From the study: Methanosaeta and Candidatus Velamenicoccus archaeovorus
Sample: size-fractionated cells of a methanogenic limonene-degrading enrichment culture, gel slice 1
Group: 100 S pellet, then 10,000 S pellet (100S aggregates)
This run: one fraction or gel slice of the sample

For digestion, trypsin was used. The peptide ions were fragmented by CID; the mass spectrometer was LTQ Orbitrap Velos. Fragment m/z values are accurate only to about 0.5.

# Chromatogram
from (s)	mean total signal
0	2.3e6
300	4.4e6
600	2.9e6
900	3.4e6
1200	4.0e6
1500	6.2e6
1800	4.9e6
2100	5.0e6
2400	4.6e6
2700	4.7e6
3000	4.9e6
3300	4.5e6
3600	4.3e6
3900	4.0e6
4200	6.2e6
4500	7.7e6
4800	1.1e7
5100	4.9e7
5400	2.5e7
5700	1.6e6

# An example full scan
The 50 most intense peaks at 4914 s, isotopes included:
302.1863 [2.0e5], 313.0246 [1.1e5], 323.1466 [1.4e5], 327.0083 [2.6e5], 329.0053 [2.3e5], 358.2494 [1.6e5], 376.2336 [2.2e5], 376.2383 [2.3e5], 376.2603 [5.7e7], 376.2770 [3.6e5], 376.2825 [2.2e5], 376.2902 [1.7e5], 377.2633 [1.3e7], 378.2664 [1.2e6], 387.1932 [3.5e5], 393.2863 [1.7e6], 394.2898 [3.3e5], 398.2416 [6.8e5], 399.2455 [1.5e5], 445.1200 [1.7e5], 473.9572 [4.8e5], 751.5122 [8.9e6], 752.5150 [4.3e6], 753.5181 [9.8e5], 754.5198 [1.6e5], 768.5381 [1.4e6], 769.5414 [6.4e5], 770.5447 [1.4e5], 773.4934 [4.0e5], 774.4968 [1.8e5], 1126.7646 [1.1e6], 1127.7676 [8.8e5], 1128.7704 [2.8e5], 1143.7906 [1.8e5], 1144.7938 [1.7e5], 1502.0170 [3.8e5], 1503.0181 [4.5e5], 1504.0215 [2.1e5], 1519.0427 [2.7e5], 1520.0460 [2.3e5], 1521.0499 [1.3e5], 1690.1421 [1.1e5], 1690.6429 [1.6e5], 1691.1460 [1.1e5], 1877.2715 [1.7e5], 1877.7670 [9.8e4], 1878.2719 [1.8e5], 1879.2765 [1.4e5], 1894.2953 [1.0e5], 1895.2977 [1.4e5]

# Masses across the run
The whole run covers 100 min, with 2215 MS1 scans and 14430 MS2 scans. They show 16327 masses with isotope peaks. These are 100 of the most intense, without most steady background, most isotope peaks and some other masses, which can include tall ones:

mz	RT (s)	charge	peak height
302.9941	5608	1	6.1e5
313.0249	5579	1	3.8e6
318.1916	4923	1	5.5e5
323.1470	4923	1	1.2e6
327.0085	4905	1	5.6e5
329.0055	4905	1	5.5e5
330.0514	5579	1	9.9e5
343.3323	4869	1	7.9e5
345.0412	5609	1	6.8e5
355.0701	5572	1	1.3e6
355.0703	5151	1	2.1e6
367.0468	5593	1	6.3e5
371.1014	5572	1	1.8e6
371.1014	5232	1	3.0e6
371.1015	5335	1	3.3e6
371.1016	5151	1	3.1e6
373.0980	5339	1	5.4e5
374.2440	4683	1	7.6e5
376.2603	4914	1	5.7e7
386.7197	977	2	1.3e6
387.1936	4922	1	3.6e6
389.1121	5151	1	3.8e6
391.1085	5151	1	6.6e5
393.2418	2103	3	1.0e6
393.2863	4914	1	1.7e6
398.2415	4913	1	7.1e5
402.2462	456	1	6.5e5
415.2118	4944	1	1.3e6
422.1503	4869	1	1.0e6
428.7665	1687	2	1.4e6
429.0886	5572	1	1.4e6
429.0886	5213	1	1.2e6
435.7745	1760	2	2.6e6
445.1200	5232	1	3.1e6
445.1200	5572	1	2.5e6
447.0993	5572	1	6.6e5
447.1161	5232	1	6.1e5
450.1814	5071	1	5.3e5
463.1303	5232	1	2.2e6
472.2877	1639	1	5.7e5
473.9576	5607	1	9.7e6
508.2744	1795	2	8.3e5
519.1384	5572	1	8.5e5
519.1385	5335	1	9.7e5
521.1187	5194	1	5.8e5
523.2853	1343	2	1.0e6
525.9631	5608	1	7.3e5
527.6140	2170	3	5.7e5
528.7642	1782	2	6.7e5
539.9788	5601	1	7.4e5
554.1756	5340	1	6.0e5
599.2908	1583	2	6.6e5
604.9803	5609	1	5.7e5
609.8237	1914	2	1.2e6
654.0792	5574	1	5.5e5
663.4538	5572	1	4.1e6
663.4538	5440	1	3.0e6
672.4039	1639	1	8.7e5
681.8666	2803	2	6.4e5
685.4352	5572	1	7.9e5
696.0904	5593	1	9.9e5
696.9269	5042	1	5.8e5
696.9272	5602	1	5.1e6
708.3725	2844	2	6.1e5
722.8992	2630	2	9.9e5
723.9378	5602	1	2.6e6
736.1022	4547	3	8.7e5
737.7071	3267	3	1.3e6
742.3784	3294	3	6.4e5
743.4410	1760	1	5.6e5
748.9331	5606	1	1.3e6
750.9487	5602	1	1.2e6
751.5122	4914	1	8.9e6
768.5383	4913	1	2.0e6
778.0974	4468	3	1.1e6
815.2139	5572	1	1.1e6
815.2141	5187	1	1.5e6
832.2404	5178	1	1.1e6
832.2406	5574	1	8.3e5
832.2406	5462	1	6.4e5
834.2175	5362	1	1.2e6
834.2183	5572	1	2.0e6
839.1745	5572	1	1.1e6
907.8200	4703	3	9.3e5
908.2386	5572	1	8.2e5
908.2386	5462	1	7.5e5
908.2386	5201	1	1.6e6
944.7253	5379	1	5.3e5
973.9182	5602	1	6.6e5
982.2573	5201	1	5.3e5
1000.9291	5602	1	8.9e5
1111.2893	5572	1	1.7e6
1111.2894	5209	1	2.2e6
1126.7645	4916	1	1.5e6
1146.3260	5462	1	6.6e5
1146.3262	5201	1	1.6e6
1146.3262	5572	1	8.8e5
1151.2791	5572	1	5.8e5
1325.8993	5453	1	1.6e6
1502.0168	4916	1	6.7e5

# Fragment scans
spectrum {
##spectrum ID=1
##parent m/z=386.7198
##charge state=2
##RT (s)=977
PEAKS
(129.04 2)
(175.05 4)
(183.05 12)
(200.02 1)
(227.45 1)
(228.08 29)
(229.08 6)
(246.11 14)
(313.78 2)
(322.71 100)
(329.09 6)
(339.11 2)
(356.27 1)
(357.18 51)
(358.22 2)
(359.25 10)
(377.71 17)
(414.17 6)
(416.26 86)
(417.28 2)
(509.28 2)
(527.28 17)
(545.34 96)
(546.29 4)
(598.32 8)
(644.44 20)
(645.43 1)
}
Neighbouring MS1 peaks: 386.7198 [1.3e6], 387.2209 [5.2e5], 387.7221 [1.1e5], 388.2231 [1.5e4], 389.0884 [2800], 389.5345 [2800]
Marked peaks:
175.05 → y1 +R
246.11 → y2 +A
359.25 → y3 +I
416.26 → y4 +G
545.34 → y5 +E
644.44 → y6 +V
322.71 → y6²⁺
129.04 → b2 +GA
228.08 → b3 +V
357.18 → b4 +E
414.17 → b5 +G
527.28 → b6 +I
598.32 → b7 +A
339.11 → b4-H2O
509.28 → b6-H2O
329.09 → a4
377.71 → p-H2O²⁺
358.22 → b4+i
417.28 → y4+i
546.29 → y5+i
645.43 → y6+i
Shortlist: {"GAVEGIAR": "very high"}

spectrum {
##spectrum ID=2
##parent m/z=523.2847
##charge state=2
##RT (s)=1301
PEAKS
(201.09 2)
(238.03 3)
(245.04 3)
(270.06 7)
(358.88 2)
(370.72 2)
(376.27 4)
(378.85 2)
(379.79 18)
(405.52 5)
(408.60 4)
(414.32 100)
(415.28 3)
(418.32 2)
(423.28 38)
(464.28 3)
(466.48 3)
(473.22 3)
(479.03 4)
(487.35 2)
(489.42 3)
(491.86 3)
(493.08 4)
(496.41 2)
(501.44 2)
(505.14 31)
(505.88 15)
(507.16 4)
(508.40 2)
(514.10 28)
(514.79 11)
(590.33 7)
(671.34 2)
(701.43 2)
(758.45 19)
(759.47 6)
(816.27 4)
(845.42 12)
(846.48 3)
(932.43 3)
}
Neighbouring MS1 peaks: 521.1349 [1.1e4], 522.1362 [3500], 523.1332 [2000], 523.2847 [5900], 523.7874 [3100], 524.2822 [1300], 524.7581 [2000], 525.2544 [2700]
Marked peaks:
376.27 → y3 +NSR
489.42 → y4 +L
590.33 → y5 +T
758.45 → y7 +PA
379.79 → y7²⁺
845.42 → y8 +S
423.28 → y8²⁺
932.43 → y9 +S
414.32 → y8-H2O²⁺
514.10 → p-H2O²⁺
759.47 → y7+i
846.48 → y8+i
Shortlist: {"LSSPATLNSR": "very high"}

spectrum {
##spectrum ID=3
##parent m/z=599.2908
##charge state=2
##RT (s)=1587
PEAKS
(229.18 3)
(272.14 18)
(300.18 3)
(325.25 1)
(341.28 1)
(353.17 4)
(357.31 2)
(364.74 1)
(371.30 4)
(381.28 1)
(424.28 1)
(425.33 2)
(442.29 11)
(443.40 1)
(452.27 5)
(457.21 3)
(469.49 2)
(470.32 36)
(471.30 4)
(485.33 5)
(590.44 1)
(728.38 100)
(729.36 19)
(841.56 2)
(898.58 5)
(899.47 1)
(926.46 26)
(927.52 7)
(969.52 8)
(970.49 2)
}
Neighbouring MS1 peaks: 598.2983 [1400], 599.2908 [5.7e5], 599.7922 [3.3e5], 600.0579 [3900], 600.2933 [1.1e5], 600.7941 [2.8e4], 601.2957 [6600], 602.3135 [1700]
Marked peaks:
728.38 → y6
898.58 → y8 +GI
969.52 → y9 +A
229.18 → b2 +VE
300.18 → b3 +A
470.32 → b5 +GI
926.46 → b9
452.27 → b5-H2O
442.29 → a5
272.14 → y2 or a3
471.30 → b5+i
729.36 → y6+i
899.47 → y8+i
927.52 → b9+i
970.49 → y9+i
Shortlist: {"VEAGIPEDDPR": "very high"}

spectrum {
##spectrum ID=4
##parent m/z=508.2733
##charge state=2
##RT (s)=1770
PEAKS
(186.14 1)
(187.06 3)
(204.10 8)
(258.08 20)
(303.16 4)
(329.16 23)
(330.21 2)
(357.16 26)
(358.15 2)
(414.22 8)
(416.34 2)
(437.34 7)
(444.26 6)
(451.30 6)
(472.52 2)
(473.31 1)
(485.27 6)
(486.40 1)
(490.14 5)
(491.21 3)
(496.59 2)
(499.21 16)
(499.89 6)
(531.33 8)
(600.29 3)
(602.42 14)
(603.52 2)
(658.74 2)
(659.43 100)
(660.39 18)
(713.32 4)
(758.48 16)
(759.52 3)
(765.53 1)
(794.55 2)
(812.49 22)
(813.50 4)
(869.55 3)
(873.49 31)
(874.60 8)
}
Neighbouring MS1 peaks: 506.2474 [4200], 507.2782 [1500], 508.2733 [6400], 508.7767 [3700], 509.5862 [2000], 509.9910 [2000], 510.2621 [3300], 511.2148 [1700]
Marked peaks:
204.10 → y2 +GK
303.16 → y3 +V
416.34 → y4 +L
531.33 → y5 +D
602.42 → y6 +A
659.43 → y7 +G
758.48 → y8 +V
873.49 → y9 +D
437.34 → y9²⁺
258.08 → b3 +AAD
357.16 → b4 +V
414.22 → b5 +G
485.27 → b6 +A
600.29 → b7 +D
713.32 → b8 +L
812.49 → b9 +V
869.55 → b10 +G
186.14 → y2-H2O
187.06 → y2-NH3
329.16 → a4
499.21 → p-H2O²⁺
358.15 → b4+i
486.40 → b6+i
603.52 → y6+i
660.39 → y7+i
759.52 → y8+i
813.50 → b9+i
874.60 → y9+i
Shortlist: {"AADVGADLVGK": "very high"}

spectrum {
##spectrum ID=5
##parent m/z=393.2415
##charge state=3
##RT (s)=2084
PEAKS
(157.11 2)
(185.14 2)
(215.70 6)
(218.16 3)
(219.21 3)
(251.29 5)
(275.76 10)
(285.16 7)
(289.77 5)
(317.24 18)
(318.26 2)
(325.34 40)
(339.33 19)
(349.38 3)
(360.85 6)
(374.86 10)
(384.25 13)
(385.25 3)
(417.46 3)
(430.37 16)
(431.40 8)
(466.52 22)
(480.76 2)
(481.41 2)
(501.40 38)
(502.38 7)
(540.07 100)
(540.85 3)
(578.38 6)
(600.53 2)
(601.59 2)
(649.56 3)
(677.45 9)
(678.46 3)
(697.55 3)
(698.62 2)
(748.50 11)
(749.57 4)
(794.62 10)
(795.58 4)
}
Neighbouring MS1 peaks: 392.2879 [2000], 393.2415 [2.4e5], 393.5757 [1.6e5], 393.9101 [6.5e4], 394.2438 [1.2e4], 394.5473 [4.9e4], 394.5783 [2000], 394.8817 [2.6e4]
Marked peaks:
218.16 → y2 +AK
317.24 → y3 +V
430.37 → y4 +I
215.70 → y4²⁺
501.40 → y5 +A
251.29 → y5²⁺
600.53 → y6 +V
697.55 → y7 +P
349.38 → y7²⁺
794.62 → y8 +P
466.52 → y9²⁺ +H
540.07 → y10²⁺ +F
384.25 → b3 +VFH
481.41 → b4 +P
578.38 → b5 +P
289.77 → b5²⁺
677.45 → b6 +V
339.33 → b6²⁺
748.50 → b7 +A
374.86 → b7²⁺
219.21 → a2
385.25 → b3+i
502.38 → y5+i
678.46 → b6+i
698.62 → y7+i
749.57 → b7+i
795.58 → y8+i
Shortlist: {"VFHPPVAIVAK": "very high"}

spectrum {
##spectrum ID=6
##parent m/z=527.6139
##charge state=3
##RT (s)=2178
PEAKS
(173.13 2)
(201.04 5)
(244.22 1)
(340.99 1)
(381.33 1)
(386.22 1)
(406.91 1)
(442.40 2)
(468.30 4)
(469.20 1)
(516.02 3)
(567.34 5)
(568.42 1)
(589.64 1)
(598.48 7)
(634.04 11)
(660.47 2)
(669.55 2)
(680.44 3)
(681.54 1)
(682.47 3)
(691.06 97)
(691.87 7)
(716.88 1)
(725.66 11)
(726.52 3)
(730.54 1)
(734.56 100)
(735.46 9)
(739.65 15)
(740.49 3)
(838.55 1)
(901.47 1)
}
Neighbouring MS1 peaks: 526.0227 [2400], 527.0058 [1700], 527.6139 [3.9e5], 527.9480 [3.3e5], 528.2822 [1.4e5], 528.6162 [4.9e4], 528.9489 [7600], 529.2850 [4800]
Marked peaks:
468.30 → y4
567.34 → y5 +V
680.44 → y6 +L
838.55 → y8 +SA
598.48 → y11²⁺ +EVE
634.04 → y12²⁺ +A
691.06 → y13²⁺ +N
734.56 → y14²⁺ +S
201.04 → b2 +IS
386.22 → b4 +NA
901.47 → b9
725.66 → y14-H2O²⁺
442.40 → b9-H2O²⁺
173.13 → a2
469.20 → y4+i
568.42 → y5+i
681.54 → y6+i
Shortlist: {"ISNAEVESALVSHPK": "very high"}

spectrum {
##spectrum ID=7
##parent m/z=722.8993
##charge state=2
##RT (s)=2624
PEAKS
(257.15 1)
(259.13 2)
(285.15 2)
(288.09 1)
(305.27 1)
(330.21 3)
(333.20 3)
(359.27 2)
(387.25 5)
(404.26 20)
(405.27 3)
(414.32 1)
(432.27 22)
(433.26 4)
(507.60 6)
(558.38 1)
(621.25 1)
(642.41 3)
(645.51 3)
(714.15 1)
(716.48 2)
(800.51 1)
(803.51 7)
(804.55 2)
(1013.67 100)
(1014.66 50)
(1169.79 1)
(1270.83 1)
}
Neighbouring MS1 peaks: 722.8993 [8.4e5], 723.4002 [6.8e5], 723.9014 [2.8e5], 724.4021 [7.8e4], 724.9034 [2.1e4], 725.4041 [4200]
Marked peaks:
387.25 → y3 +IVR
558.38 → y5 +GN
645.51 → y6 +S
803.51 → y8 +SA
1013.67 → y10 +PI
507.60 → y10²⁺
333.20 → b4
432.27 → b5 +V
642.41 → b7 +PI
800.51 → b9 +SA
414.32 → b5-H2O
404.26 → a5
433.26 → b5+i
804.55 → y8+i
1014.66 → y10+i
Shortlist: {"FGAGVPISASGNIVR": "very high"}

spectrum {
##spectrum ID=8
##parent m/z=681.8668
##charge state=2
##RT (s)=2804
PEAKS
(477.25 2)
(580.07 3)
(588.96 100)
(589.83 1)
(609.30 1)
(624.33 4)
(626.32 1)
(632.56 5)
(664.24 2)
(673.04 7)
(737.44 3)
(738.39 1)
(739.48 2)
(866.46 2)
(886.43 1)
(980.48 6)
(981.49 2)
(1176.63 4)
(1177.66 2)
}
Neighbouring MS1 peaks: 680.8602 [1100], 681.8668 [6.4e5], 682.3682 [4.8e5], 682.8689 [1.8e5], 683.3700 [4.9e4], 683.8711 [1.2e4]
Marked peaks:
477.25 → y5
624.33 → y6 +F
737.44 → y7 +I
980.48 → y9 +NE
1176.63 → y11 +PV
588.96 → y11²⁺
632.56 → y12²⁺ +S
626.32 → b6
739.48 → b7 +I
886.43 → b8 +F
609.30 → b6-NH3
673.04 → p-H2O²⁺
738.39 → y7+i
981.49 → y9+i
1177.66 → y11+i
Shortlist: {"VSPVNEIFTGTAK": "very high"}

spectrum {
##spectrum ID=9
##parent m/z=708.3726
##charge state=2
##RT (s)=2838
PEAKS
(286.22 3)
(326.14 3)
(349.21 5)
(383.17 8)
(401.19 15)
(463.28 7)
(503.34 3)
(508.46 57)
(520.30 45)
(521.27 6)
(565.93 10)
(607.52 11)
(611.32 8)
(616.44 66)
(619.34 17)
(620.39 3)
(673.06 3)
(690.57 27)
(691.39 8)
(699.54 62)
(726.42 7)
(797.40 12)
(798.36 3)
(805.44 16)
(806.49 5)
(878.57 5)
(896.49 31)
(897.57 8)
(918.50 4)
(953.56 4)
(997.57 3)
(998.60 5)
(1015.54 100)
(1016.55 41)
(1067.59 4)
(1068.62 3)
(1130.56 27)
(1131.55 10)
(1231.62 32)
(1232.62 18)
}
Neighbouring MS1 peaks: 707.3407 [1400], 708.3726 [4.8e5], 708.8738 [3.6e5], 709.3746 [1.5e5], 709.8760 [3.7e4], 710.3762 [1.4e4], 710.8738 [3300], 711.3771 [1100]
Marked peaks:
349.21 → y3 +TTK
463.28 → y4 +N
520.30 → y5 +G
619.34 → y6 +V
690.57 → y7 +A
805.44 → y8 +D
918.50 → y9 +L
1015.54 → y10 +P
508.46 → y10²⁺
1130.56 → y11 +D
565.93 → y11²⁺
1231.62 → y12 +T
616.44 → y12²⁺
673.06 → y13²⁺ +I
286.22 → b3 +AIT
401.19 → b4 +D
611.32 → b6 +PL
726.42 → b7 +D
797.40 → b8 +A
896.49 → b9 +V
953.56 → b10 +G
1067.59 → b11 +N
503.34 → y5-NH3
997.57 → y10-H2O
998.60 → y10-NH3
607.52 → y12-H2O²⁺
383.17 → b4-H2O
878.57 → b9-H2O
699.54 → p-H2O²⁺
521.27 → y5+i
620.39 → y6+i
691.39 → y7+i
798.36 → b8+i
806.49 → y8+i
897.57 → b9+i
1016.55 → y10+i
1068.62 → b11+i
1131.55 → y11+i
1232.62 → y12+i
Shortlist: {"AITDPLDAVGNTTK": "very high"}

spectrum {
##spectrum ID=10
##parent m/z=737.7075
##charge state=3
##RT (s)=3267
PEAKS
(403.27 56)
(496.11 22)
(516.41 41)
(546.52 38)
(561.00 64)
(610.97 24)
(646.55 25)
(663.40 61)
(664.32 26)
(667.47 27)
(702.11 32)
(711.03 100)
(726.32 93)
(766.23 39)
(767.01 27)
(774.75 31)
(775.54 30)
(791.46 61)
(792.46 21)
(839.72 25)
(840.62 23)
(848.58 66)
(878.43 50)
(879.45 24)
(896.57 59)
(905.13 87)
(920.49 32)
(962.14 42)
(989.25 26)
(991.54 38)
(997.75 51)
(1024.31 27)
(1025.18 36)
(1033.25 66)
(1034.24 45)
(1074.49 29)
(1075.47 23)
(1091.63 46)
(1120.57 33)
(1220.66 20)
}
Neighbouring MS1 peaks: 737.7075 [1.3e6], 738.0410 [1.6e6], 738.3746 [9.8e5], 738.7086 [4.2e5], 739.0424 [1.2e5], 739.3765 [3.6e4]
Marked peaks:
403.27 → y4
516.41 → y5 +I
663.40 → y6 +F
791.46 → y7 +Q
920.49 → y8 +E
1091.63 → y10 +GN
546.52 → y10²⁺
1220.66 → y11 +E
610.97 → y11²⁺
667.47 → y12²⁺ +L
878.43 → b8
991.54 → b9 +L
496.11 → b9²⁺
1120.57 → b10 +E
561.00 → b10²⁺
646.55 → b12²⁺ +GN
711.03 → b13²⁺ +E
848.58 → b15²⁺ +QF
905.13 → b16²⁺ +I
962.14 → b17²⁺ +N
997.75 → b18²⁺ +A
1033.25 → b19²⁺ +A
1074.49 → y10-NH3
774.75 → y14²⁺ or b14²⁺
839.72 → b15-H2O²⁺ or b15-NH3²⁺
792.46 → y7+i
879.45 → b8+i
1075.47 → y10-NH3+i
Shortlist: {"LGEHNIDVLEGNEQFINAAK": "very high"}

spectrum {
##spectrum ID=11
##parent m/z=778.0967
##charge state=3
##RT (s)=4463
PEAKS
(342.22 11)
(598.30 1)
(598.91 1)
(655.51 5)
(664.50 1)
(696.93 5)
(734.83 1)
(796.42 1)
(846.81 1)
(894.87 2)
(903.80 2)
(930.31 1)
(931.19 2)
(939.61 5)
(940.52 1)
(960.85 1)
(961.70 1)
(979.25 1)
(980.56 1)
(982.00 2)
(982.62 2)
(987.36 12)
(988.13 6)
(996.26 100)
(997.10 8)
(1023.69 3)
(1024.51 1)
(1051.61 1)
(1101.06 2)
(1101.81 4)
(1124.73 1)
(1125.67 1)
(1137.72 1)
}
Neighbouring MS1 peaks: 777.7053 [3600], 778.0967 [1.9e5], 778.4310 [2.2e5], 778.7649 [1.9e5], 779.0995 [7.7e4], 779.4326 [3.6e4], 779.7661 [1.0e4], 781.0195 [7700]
Marked peaks:
342.22 → y3 +PLI
1023.69 → y10
655.51 → b14²⁺
939.61 → b20²⁺
996.26 → b21²⁺ +I
1101.06 → b23²⁺ +PL
987.36 → b21-H2O²⁺
1024.51 → y10+i
Shortlist: {"ALGKPTGDLSALANPDAVDAIPLI": "high"}

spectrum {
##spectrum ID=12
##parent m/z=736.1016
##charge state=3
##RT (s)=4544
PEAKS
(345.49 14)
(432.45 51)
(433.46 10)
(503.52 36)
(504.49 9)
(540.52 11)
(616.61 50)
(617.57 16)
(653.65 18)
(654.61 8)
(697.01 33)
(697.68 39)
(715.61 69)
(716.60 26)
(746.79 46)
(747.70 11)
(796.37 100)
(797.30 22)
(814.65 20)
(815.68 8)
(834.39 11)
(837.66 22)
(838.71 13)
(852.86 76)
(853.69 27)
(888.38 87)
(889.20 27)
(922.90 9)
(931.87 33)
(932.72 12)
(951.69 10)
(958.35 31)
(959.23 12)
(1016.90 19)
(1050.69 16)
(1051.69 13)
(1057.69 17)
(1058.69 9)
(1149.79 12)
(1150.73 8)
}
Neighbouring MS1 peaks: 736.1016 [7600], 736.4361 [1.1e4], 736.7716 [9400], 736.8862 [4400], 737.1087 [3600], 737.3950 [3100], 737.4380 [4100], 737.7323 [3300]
Marked peaks:
345.49 → y3 +AVR
432.45 → y4 +S
503.52 → y5 +A
616.61 → y6 +I
715.61 → y7 +V
814.65 → y8 +V
1057.69 → y10 +NE
834.39 → y16²⁺
540.52 → b6
653.65 → b7 +I
837.66 → b9 +AL
951.69 → b10 +N
1050.69 → b11 +V
1149.79 → b12 +V
697.01 → b14²⁺ +NE
746.79 → b15²⁺ +V
796.37 → b16²⁺ +V
852.86 → b17²⁺ +I
888.38 → b18²⁺ +A
931.87 → b19²⁺ +S
1016.90 → b21²⁺ +AV
922.90 → b19-H2O²⁺
958.35 → b20-H2O²⁺
433.46 → y4+i
504.49 → y5+i
617.57 → y6+i
654.61 → b7+i
716.60 → y7+i
815.68 → y8+i
838.71 → b9+i
1051.69 → b11+i
1058.69 → y10+i
1150.73 → b12+i
Shortlist: {"ALGAQVIALNVVNEVVIASAVR": "very high"}

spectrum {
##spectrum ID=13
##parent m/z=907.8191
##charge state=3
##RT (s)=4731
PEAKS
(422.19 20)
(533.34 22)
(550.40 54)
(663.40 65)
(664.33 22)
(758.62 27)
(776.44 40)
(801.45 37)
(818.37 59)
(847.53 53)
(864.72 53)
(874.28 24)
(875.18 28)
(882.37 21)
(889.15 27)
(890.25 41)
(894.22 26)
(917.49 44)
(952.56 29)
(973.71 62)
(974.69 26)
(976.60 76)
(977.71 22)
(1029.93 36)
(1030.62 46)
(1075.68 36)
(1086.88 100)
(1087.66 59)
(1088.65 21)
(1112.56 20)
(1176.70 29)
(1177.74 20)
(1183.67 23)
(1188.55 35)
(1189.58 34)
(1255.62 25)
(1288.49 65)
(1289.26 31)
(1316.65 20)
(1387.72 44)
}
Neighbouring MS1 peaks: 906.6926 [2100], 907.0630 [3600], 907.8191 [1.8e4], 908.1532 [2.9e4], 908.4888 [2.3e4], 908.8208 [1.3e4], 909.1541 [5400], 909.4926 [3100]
Marked peaks:
422.19 → y3 +QFK
550.40 → y4 +Q
663.40 → y5 +I
776.44 → y6 +L
847.53 → y7 +A
976.60 → y8 +E
1075.68 → y9 +V
1176.70 → y10 +T
952.56 → y19²⁺
1183.67 → y23²⁺
917.49 → b9
1188.55 → b12 +GLT
1316.65 → b14 +GA
1387.72 → b15 +A
973.71 → b21²⁺
1029.93 → b22²⁺ +L
1086.88 → b23²⁺ +I
1288.49 → b26²⁺ +QQF
533.34 → y4-NH3
894.22 → y18-H2O²⁺
864.72 → b19-H2O²⁺
758.62 → y15-H2O²⁺ or y6-H2O
818.37 → b8 or y16²⁺
664.33 → y5+i
977.71 → y8+i
1177.74 → y10+i
Shortlist: {"VNAASEFVVGLTGAASATVEALIQQFK": "very high"}

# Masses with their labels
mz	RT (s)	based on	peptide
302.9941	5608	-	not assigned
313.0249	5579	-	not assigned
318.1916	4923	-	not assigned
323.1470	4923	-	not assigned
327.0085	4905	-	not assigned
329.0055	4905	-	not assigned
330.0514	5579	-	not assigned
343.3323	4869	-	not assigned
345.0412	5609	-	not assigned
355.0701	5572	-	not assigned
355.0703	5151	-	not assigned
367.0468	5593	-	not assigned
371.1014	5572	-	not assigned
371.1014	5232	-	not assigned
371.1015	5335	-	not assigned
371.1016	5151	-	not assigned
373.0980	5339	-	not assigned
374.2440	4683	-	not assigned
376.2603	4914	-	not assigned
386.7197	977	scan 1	GAVEGIAR
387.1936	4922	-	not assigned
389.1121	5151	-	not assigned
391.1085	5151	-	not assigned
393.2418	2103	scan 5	VFHPPVAIVAK
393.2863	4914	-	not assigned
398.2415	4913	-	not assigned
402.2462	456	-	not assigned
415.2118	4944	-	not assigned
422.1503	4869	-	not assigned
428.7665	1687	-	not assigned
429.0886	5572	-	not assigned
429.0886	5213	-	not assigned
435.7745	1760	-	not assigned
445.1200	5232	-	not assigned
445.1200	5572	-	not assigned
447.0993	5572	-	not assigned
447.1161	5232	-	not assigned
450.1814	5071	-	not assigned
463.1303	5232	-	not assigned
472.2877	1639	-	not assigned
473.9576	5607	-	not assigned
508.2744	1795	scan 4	AADVGADLVGK
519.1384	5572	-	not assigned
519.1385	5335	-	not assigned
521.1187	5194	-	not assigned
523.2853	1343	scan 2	LSSPATLNSR
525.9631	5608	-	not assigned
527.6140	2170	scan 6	ISNAEVESALVSHPK
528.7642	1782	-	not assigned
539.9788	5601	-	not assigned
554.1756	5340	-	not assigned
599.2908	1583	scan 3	VEAGIPEDDPR
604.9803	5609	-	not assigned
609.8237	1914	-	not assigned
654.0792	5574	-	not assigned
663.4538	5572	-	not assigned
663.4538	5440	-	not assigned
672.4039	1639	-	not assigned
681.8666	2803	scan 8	VSPVNEIFTGTAK
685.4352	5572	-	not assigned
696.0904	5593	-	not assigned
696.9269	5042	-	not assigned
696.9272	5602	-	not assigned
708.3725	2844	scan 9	AITDPLDAVGNTTK
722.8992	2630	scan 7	FGAGVPISASGNIVR
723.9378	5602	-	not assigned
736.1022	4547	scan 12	ALGAQVIALNVVNEVVIASAVR
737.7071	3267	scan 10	LGEHNIDVLEGNEQFINAAK
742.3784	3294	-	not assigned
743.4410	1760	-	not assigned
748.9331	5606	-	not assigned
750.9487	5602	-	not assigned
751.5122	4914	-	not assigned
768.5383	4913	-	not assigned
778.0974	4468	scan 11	ALGKPTGDLSALANPDAVDAIPLI
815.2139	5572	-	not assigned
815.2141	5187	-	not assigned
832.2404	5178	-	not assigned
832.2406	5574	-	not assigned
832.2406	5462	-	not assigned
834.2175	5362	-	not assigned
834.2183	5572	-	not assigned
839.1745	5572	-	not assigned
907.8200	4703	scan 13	VNAASEFVVGLTGAASATVEALIQQFK
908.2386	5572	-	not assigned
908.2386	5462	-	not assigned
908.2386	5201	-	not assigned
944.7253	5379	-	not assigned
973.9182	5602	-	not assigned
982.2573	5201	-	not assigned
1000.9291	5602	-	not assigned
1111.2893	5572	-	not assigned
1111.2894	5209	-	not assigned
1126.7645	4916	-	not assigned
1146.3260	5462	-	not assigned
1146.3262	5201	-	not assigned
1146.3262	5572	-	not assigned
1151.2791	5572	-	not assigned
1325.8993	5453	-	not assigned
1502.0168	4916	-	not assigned